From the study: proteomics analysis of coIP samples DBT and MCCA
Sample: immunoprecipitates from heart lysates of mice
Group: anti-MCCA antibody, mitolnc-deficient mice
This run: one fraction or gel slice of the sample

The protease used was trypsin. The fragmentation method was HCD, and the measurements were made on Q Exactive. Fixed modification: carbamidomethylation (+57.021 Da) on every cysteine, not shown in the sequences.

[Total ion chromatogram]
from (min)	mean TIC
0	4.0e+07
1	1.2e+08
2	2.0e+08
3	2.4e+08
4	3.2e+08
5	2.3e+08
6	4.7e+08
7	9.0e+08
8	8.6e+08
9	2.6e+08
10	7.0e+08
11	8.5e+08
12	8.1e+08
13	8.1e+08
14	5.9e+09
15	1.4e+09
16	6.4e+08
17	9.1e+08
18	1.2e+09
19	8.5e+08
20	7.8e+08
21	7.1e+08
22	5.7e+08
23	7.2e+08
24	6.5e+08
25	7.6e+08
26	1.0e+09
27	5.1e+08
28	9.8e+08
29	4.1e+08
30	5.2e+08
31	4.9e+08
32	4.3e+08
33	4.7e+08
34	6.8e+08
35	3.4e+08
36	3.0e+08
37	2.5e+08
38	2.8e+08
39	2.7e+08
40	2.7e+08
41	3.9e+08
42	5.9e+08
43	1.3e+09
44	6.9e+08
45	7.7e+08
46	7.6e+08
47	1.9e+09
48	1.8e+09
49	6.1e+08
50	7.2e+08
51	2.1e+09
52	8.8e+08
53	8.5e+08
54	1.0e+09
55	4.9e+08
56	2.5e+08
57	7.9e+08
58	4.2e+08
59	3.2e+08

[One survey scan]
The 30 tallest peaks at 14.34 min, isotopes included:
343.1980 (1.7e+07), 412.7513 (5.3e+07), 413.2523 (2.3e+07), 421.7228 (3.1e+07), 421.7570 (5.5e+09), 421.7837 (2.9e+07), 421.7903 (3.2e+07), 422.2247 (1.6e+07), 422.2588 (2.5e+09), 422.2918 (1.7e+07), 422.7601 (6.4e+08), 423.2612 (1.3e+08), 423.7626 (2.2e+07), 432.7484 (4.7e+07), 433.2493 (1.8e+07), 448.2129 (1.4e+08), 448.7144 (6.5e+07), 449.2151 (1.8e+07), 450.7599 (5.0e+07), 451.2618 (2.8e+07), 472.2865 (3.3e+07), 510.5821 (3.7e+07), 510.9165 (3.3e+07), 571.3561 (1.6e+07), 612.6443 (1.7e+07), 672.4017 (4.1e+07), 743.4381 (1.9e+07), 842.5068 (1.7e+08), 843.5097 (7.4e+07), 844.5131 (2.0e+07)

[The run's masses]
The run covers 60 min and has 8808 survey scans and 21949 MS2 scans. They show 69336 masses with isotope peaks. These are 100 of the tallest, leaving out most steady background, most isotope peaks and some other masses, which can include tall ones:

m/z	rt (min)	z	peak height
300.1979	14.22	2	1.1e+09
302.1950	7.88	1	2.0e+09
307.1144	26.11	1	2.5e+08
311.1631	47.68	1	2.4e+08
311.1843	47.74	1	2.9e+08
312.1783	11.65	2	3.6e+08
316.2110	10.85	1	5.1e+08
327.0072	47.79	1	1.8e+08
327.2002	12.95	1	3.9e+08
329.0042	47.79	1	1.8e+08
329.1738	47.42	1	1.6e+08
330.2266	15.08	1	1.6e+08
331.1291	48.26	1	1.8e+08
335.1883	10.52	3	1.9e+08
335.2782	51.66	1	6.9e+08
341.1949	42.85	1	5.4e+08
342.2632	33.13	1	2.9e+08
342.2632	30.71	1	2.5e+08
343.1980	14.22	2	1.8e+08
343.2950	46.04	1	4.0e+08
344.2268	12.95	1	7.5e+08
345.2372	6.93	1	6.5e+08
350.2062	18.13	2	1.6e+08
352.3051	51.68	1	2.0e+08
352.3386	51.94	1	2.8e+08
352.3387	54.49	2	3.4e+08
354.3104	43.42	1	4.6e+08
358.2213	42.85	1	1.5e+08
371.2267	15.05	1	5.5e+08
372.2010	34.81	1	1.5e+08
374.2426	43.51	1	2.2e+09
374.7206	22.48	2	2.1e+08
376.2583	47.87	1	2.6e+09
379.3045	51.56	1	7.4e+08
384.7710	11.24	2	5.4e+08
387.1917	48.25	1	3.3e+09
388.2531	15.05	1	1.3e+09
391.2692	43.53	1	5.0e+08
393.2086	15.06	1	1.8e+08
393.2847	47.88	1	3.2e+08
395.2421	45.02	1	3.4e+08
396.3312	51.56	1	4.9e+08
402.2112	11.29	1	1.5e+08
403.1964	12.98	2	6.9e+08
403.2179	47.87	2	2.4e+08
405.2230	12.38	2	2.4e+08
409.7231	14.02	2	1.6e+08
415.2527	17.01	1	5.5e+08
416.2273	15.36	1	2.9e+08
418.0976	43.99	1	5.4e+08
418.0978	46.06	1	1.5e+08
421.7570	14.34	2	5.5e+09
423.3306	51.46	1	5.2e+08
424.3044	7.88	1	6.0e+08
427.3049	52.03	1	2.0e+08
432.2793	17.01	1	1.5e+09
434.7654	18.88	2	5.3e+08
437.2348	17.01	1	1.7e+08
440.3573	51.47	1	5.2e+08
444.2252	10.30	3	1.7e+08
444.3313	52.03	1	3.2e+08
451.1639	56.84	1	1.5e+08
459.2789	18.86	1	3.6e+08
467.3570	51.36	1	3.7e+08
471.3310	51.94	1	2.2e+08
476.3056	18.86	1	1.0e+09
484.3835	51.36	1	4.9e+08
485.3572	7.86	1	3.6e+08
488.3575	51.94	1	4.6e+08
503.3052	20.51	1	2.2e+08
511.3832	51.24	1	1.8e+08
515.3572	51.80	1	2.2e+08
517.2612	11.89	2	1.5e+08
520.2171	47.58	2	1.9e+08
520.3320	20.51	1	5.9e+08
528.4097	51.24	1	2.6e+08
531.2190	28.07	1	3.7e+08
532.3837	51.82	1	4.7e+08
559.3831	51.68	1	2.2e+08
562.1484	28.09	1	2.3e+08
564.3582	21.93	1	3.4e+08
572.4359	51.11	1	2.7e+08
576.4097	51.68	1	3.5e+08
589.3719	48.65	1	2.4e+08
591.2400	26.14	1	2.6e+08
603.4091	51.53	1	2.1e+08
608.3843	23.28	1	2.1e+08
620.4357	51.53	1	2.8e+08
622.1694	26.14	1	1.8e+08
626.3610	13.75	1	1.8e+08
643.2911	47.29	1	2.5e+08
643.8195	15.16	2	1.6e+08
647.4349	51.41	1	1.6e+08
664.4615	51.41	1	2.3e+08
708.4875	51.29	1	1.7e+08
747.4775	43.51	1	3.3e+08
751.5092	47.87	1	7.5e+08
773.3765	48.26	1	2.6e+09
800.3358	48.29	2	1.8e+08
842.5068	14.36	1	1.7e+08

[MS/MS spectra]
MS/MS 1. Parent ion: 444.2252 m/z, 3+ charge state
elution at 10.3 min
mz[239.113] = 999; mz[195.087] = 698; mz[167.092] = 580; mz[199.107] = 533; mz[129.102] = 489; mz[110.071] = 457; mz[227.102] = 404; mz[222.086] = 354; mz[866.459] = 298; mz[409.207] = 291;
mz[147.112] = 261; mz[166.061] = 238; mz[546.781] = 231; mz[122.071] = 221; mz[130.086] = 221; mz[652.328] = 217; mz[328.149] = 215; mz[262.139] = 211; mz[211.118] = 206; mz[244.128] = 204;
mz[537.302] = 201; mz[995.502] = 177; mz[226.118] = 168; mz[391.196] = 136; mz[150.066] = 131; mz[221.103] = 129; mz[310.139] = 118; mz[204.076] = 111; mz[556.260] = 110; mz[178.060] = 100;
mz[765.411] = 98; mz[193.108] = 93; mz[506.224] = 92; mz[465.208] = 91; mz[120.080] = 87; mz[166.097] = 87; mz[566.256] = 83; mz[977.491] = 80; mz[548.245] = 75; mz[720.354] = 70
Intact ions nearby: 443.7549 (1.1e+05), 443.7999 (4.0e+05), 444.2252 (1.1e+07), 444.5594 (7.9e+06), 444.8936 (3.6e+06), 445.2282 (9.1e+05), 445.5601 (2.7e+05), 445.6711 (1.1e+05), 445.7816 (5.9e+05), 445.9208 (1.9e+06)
Fragment assignments:
mz,ion
147.112,y1+
262.139,y2+
409.207,y3+
537.302,y4+
652.328,y5+
765.411,y6+
866.459,y7+
995.502,y8+
546.781,y9++
239.113,b2+
465.208,b4+
566.256,b5+
129.102,y1-H2O+
130.086,y1-NH3+
244.128,y2-H2O+
391.196,y3-H2O+
977.491,y8-H2O+
221.103,b2-H2O+
548.245,b5-H2O+
211.118,a2+
199.107,internal PE-CO
227.102,internal PE
310.139,internal PET-H2O
328.149,internal PET
506.224,internal DKFD
556.260,internal PETLD
110.071,immonium H
120.080,immonium F
Possible peptides:
- THPETLDKFDK (very high, 99%)

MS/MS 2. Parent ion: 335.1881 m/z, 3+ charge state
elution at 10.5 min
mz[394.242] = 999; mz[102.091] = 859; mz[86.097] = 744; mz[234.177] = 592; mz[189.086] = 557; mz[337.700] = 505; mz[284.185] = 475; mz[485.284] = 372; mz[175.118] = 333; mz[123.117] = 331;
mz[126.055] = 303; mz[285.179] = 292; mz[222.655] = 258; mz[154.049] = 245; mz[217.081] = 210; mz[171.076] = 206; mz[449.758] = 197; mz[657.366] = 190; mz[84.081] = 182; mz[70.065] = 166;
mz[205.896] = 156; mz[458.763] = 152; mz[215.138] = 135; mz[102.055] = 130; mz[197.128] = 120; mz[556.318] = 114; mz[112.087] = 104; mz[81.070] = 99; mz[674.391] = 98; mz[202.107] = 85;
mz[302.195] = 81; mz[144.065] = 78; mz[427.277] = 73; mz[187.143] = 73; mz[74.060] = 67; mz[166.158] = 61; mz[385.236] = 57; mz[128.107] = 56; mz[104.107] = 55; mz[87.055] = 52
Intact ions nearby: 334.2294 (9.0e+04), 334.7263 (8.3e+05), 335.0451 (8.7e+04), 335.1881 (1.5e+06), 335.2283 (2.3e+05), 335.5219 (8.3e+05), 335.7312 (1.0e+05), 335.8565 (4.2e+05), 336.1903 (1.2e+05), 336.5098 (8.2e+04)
Fragment assignments:
mz,ion
175.118,y1+
222.655,y3++
674.391,y5+
337.700,y5++
394.242,y6++
458.763,y7++
217.081,b2+
427.277,y3-NH3+
556.318,y4-NH3+
657.366,y5-NH3+
385.236,y6-H2O++
449.758,y7-H2O++
189.086,a2+
187.143,internal IT-CO
197.128,internal IT-H2O
215.138,internal IT
74.060,immonium T
86.097,immonium L/I
102.055,immonium E
112.087,immonium R-NH3
Possible peptides:
- SEITELRR (very high, 99%)

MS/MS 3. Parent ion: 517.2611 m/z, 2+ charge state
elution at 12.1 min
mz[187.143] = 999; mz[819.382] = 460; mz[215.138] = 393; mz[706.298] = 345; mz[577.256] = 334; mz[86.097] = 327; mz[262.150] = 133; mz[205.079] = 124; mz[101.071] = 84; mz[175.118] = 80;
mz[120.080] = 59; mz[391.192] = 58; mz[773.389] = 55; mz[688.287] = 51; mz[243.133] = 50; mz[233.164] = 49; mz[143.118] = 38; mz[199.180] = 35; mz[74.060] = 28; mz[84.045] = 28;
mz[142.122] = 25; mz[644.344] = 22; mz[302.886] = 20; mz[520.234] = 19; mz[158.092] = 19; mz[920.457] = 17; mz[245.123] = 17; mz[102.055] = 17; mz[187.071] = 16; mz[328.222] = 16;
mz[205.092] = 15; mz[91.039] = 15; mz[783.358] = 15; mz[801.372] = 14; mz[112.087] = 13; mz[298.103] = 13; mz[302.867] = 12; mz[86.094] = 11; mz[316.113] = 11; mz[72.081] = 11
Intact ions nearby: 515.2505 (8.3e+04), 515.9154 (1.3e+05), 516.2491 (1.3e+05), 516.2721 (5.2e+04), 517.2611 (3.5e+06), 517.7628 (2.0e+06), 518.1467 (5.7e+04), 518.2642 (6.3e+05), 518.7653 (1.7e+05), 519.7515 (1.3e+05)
Fragment assignments:
mz,ion
175.118,y1+
262.150,y2+
391.192,y3+
520.234,y4+
577.256,y5+
706.298,y6+
819.382,y7+
215.138,b2+
328.222,b3+
158.092,y1-NH3+
245.123,y2-NH3+
688.287,y6-H2O+
801.372,y7-H2O+
74.060,a1+
187.143,a2+
187.071,internal EG
243.133,internal LE
298.103,internal EGE-H2O
316.113,internal EGE
84.045,immonium E-H2O
86.097,immonium L/I
102.055,immonium E
112.087,immonium R-NH3
Possible peptides:
- TLLEGEESR (very high, 99%)

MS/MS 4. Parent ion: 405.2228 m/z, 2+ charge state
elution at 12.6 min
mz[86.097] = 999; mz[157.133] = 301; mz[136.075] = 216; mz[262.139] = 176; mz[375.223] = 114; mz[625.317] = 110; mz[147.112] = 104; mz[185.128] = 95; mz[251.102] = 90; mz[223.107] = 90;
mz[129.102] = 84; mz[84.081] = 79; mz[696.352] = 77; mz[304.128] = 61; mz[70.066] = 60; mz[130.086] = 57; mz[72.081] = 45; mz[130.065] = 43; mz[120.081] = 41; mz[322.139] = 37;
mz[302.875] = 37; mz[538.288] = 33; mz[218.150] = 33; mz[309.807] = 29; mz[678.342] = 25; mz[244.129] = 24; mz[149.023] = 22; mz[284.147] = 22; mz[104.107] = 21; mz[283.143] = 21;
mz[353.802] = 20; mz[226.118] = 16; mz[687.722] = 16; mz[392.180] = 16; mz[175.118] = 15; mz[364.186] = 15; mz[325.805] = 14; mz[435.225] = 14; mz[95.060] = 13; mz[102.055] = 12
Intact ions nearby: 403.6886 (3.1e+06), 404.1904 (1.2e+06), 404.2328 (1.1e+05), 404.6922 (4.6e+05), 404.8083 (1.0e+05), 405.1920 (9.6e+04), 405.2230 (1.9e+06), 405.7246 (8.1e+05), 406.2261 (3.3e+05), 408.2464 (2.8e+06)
Fragment assignments:
mz,ion
147.112,y1+
262.139,y2+
375.223,y3+
538.288,y4+
625.317,y5+
696.352,y6+
185.128,b2+
435.225,b4+
129.102,y1-H2O+
130.086,y1-NH3+
244.129,y2-H2O+
678.342,y6-H2O+
157.133,a2+
223.107,internal SY-CO
251.102,internal SY
304.128,internal ASY-H2O
322.139,internal ASY
364.186,internal SYL
392.180,internal YLD
84.081,immonium K-NH3
86.097,immonium L/I
136.075,immonium Y
Possible peptides:
- LASYLDK (very high, 99%)

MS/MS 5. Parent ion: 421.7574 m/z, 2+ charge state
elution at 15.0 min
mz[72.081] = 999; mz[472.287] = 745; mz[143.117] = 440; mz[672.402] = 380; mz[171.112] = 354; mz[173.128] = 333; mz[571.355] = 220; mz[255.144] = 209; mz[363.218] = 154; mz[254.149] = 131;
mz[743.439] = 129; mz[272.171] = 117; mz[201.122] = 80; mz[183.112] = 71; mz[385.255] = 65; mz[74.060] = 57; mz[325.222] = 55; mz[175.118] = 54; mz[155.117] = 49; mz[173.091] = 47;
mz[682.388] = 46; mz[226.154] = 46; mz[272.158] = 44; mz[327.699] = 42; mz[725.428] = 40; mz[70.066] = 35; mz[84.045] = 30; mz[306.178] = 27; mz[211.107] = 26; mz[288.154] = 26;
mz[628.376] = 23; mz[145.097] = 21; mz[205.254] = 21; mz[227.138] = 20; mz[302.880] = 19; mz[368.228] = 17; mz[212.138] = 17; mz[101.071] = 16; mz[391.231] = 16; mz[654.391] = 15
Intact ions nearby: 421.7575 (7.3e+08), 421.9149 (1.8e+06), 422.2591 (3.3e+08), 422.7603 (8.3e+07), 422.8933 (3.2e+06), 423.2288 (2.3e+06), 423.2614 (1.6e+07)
Fragment assignments:
mz,ion
175.118,y1+
272.171,y2+
385.255,y3+
472.287,y4+
672.402,y6+
743.439,y7+
171.112,b2+
272.158,b3+
255.144,y2-NH3+
368.228,y3-NH3+
654.391,y6-H2O+
327.699,y6-H2O++
725.428,y7-H2O+
363.218,y7-H2O++
254.149,b3-H2O+
143.117,a2+
145.097,internal AT-CO
173.091,internal AT
173.128,internal TV-CO
183.112,internal TV-H2O
201.122,internal TV
288.154,internal TVS
70.066,immonium P
72.081,immonium V
74.060,immonium T
Possible peptides:
- VATVSLPR (very high, 99%)

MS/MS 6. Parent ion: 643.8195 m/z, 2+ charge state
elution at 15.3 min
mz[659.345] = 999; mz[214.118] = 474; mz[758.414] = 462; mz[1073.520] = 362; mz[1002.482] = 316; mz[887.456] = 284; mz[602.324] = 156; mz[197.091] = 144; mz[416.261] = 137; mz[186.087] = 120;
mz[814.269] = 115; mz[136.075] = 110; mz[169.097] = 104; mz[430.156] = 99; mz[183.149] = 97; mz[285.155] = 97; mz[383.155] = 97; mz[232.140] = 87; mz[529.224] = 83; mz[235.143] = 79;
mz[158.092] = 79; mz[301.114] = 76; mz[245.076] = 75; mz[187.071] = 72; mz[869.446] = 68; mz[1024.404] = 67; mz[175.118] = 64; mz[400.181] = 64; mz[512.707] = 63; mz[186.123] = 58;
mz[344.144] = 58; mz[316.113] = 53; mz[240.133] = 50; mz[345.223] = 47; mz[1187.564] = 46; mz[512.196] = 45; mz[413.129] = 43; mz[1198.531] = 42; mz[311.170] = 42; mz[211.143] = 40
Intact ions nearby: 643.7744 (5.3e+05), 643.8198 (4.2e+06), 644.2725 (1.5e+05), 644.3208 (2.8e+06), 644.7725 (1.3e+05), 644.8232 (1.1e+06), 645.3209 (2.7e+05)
Fragment assignments:
mz,ion
175.118,y1+
232.140,y2+
345.223,y3+
416.261,y4+
602.324,y6+
659.345,y7+
758.414,y8+
887.456,y9+
1002.482,y10+
1073.520,y11+
1187.564,y12+
214.118,b2+
285.155,b3+
400.181,b4+
529.224,b5+
158.092,y1-NH3+
869.446,y9-H2O+
197.091,b2-NH3+
383.155,b4-NH3+
512.196,b5-NH3+
186.123,a2+
186.087,internal NA
187.071,internal AD
245.076,internal DE
301.114,internal NAD
316.113,internal ADE
344.144,internal DEV
430.156,internal NADE
Possible peptides:
- VNADEVGGEALGR (very high, 99%)

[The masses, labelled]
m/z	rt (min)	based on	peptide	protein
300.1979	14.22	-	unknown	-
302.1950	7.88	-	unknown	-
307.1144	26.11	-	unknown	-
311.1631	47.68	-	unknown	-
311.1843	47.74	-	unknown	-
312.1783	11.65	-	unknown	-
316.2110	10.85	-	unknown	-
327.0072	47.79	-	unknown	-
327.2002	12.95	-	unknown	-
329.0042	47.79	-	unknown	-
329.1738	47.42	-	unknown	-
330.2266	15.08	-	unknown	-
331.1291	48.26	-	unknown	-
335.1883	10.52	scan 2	SEITELRR	KRT10 of Homo sapiens (or a close relative), a contaminant
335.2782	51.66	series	probably a PEG-type polymer or detergent, one of a series 44.026 Da apart in neutral mass	-
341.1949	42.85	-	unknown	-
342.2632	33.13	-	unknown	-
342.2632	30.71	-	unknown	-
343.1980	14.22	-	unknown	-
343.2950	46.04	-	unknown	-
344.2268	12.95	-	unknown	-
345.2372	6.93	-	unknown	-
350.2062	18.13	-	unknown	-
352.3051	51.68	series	probably a PEG-type polymer or detergent, one of a series 44.026 Da apart in neutral mass	-
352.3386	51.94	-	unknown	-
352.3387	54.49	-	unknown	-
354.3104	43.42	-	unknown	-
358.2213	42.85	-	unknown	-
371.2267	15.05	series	probably a PEG-type polymer or detergent, one of a series 44.026 Da apart in neutral mass	-
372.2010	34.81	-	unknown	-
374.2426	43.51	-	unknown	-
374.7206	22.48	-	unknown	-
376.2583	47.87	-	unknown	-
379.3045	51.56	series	probably a PEG-type polymer or detergent, one of a series 44.026 Da apart in neutral mass	-
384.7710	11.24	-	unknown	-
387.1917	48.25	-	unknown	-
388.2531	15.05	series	probably a PEG-type polymer or detergent, one of a series 44.026 Da apart in neutral mass	-
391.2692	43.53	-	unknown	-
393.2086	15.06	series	probably a PEG-type polymer or detergent, one of a series 44.026 Da apart in neutral mass	-
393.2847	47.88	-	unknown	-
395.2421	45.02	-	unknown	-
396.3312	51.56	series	probably a PEG-type polymer or detergent, one of a series 44.026 Da apart in neutral mass	-
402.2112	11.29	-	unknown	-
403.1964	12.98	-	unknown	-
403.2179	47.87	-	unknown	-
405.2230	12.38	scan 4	LASYLDK	KRT9 of Homo sapiens (or a close relative), a contaminant
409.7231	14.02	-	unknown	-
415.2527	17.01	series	probably a PEG-type polymer or detergent, one of a series 44.026 Da apart in neutral mass	-
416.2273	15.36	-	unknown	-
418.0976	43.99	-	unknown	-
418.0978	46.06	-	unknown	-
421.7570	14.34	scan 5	VATVSLPR	Trypsin (P00761) of Sus scrofa, a contaminant
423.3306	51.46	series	probably a PEG-type polymer or detergent, one of a series 44.026 Da apart in neutral mass	-
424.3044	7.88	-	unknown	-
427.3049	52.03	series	probably a PEG-type polymer or detergent, one of a series 44.026 Da apart in neutral mass	-
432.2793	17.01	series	probably a PEG-type polymer or detergent, one of a series 44.026 Da apart in neutral mass	-
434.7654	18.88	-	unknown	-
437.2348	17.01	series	probably a PEG-type polymer or detergent, one of a series 44.026 Da apart in neutral mass	-
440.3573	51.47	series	probably a PEG-type polymer or detergent, one of a series 44.026 Da apart in neutral mass	-
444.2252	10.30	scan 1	THPETLDKFDK	Mb
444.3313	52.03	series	probably a PEG-type polymer or detergent, one of a series 44.026 Da apart in neutral mass	-
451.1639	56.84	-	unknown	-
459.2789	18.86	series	probably a PEG-type polymer or detergent, one of a series 44.026 Da apart in neutral mass	-
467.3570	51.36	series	probably a PEG-type polymer or detergent, one of a series 44.026 Da apart in neutral mass	-
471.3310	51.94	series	probably a PEG-type polymer or detergent, one of a series 44.026 Da apart in neutral mass	-
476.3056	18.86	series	probably a PEG-type polymer or detergent, one of a series 44.026 Da apart in neutral mass	-
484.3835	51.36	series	probably a PEG-type polymer or detergent, one of a series 44.026 Da apart in neutral mass	-
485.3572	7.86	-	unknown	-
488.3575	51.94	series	probably a PEG-type polymer or detergent, one of a series 44.026 Da apart in neutral mass	-
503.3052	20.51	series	probably a PEG-type polymer or detergent, one of a series 44.026 Da apart in neutral mass	-
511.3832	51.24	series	probably a PEG-type polymer or detergent, one of a series 44.026 Da apart in neutral mass	-
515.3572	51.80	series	probably a PEG-type polymer or detergent, one of a series 44.026 Da apart in neutral mass	-
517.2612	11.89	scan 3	TLLEGEESR	KRT1 of Homo sapiens (or a close relative), a contaminant
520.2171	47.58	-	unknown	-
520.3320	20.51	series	probably a PEG-type polymer or detergent, one of a series 44.026 Da apart in neutral mass	-
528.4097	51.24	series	probably a PEG-type polymer or detergent, one of a series 44.026 Da apart in neutral mass	-
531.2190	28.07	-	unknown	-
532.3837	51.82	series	probably a PEG-type polymer or detergent, one of a series 44.026 Da apart in neutral mass	-
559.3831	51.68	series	probably a PEG-type polymer or detergent, one of a series 44.026 Da apart in neutral mass	-
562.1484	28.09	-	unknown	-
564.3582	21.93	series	probably a PEG-type polymer or detergent, one of a series 44.026 Da apart in neutral mass	-
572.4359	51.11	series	probably a PEG-type polymer or detergent, one of a series 44.026 Da apart in neutral mass	-
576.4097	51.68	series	probably a PEG-type polymer or detergent, one of a series 44.026 Da apart in neutral mass	-
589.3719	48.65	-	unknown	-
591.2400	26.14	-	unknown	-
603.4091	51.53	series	probably a PEG-type polymer or detergent, one of a series 44.026 Da apart in neutral mass	-
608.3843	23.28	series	probably a PEG-type polymer or detergent, one of a series 44.026 Da apart in neutral mass	-
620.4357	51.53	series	probably a PEG-type polymer or detergent, one of a series 44.026 Da apart in neutral mass	-
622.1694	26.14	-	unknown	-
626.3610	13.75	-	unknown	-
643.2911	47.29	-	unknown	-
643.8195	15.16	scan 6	VNADEVGGEALGR	a variant or close relative of Hbb-b1
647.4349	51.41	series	probably a PEG-type polymer or detergent, one of a series 44.026 Da apart in neutral mass	-
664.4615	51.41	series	probably a PEG-type polymer or detergent, one of a series 44.026 Da apart in neutral mass	-
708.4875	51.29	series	probably a PEG-type polymer or detergent, one of a series 44.026 Da apart in neutral mass	-
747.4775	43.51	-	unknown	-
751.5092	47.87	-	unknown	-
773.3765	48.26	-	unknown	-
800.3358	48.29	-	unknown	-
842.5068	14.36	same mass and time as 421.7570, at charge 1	VATVSLPR	Trypsin (P00761) of Sus scrofa, a contaminant

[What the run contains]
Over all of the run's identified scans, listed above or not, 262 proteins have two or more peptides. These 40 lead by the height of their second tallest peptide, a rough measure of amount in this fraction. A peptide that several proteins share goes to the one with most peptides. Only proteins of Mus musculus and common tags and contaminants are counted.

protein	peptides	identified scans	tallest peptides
Keratin, type I cytoskeletal 10 (KRT10, P13645, Homo sapiens), a common contaminant	35	102	1.9e+08 1.8e+08 1.5e+08
Keratin, type II cytoskeletal 1 (KRT1, P04264, Homo sapiens), a common contaminant	46	149	1.5e+08 1.4e+08 1.3e+08
Myoglobin (Mb, P04247)	15	45	1.7e+08 1.1e+08 5.2e+07
Trypsin (P00761, Sus scrofa), a common contaminant	5	76	5.5e+09 1.0e+08 2.0e+07
Myosin light polypeptide 6 (Myl6, Q60605)	11	35	1.1e+08 1.0e+08 4.3e+07
Hemoglobin subunit beta-1 (Hbb-b1, P02088)	15	76	1.6e+08 9.7e+07 9.4e+07
Keratin, type II cytoskeletal 2 epidermal (KRT2, P35908, Homo sapiens), a common contaminant	41	85	1.1e+08 8.9e+07 6.7e+07
Hemoglobin subunit alpha (Hba, P01942)	11	37	1.4e+08 5.6e+07 3.1e+07
Keratin, type I cytoskeletal 9 (KRT9, P35527, Homo sapiens), a common contaminant	30	71	2.4e+08 5.5e+07 3.1e+07
Mitochondrial pyruvate carrier 2 (Mpc2, Q9D023)	8	22	3.7e+07 3.3e+07 2.1e+07
ADP/ATP translocase 1 (Slc25a4, P48962)	16	29	2.9e+07 2.7e+07 1.5e+07
Immunoglobulin G-binding protein G (spg, P06654, Streptococcus sp.), a common contaminant	7	21	2.3e+07 2.2e+07 7.5e+06
Myosin regulatory light chain 12B (Myl12b, Q3THE2)	9	25	4.4e+07 1.8e+07 1.2e+07
Troponin C, slow skeletal and cardiac muscles (Tnnc1, P19123)	8	24	4.2e+07 1.7e+07 1.0e+07
Small ribosomal subunit protein uS15 (Rps13, P62301)	9	14	2.8e+07 1.7e+07 1.0e+07
ADP-ribosylation factor 1 (Arf1, P84078) (or a close relative)	8	18	2.5e+07 1.6e+07 6.7e+06
Ighg protein (Ighg, Q8R3H6) (or a close relative)	3	7	2.9e+07 1.6e+07 0
Keratin, type I cytoskeletal 14 (KRT14, P02533, Homo sapiens), a common contaminant	21	29	1.6e+07 1.5e+07 1.4e+07
Histone H3.3 (H3-3a, P84244) (or a close relative)	4	6	2.6e+07 1.5e+07 1.2e+07
ATP synthase F(1) complex subunit delta, mitochondrial (Atp5f1d, Q9D3D9)	2	5	2.8e+07 1.5e+07
Fatty acid-binding protein, heart (Fabp3, P11404)	6	12	2.6e+07 1.4e+07 1.4e+07
Dermatopontin (Dpt, Q9QZZ6)	6	11	1.0e+08 1.3e+07 7.1e+06
trypsin (Try10, Q792Z1)	2	8	2.6e+07 1.3e+07
Myosin regulatory light chain 2, ventricular/cardiac muscle isoform (Myl2, P51667)	10	25	2.6e+07 1.2e+07 9.6e+06
Myosin regulatory light chain 2, atrial isoform (Myl7, Q9QVP4)	11	22	1.3e+07 1.2e+07 9.5e+06
Cytochrome c oxidase subunit 5B, mitochondrial (Cox5b, P19536)	3	13	1.4e+07 1.2e+07 6.7e+05
Keratin, type II cytoskeletal 5 (KRT5, P13647, Homo sapiens), a common contaminant	21	28	1.1e+07 1.1e+07 1.0e+07
Small ribosomal subunit protein bS16m (Mrps16, Q9CPX7)	7	8	1.3e+07 1.1e+07 1.9e+06
Small ribosomal subunit protein uS17 (Rps11, P62281)	8	9	1.3e+07 1.0e+07 4.5e+06
Histone H2B type 1-C/E/G (H2bc4, Q6ZWY9) (or a close relative)	5	8	1.9e+07 9.8e+06 2.0e+06
Small ribosomal subunit protein uS10 (Rps20, P60867)	4	5	1.8e+07 9.7e+06 7.1e+06
Histone H2A type 2-A (Hist2h2aa1, Q6GSS7) (or a close relative)	4	6	2.1e+07 9.6e+06 1.5e+06
Small ribosomal subunit protein uS9 (Rps16, P14131)	7	11	1.2e+07 8.8e+06 6.5e+06
NADH dehydrogenase [ubiquinone] 1 alpha subcomplex subunit 13 (Ndufa13, Q9ERS2)	6	9	1.2e+07 8.7e+06 3.2e+06
Heat shock protein beta-6 (Hspb6, Q5EBG6)	4	9	1.3e+07 8.7e+06 4.9e+06
Small ribosomal subunit protein uS8 (Rps15a, P62245)	8	10	1.6e+07 8.5e+06 5.0e+06
Large ribosomal subunit protein uL14 (Rpl23, P62830)	7	7	9.4e+06 8.2e+06 3.3e+06
Small ribosomal subunit protein uS13 (Rps18, P62270)	14	15	9.2e+06 7.6e+06 5.6e+06
Mitochondrial fission process protein 1 (Mtfp1, Q9CRB8)	6	11	1.0e+07 7.2e+06 5.0e+06
Albumin (ALB, P02769, Bos taurus), a common contaminant	21	24	7.7e+06 7.1e+06 6.1e+06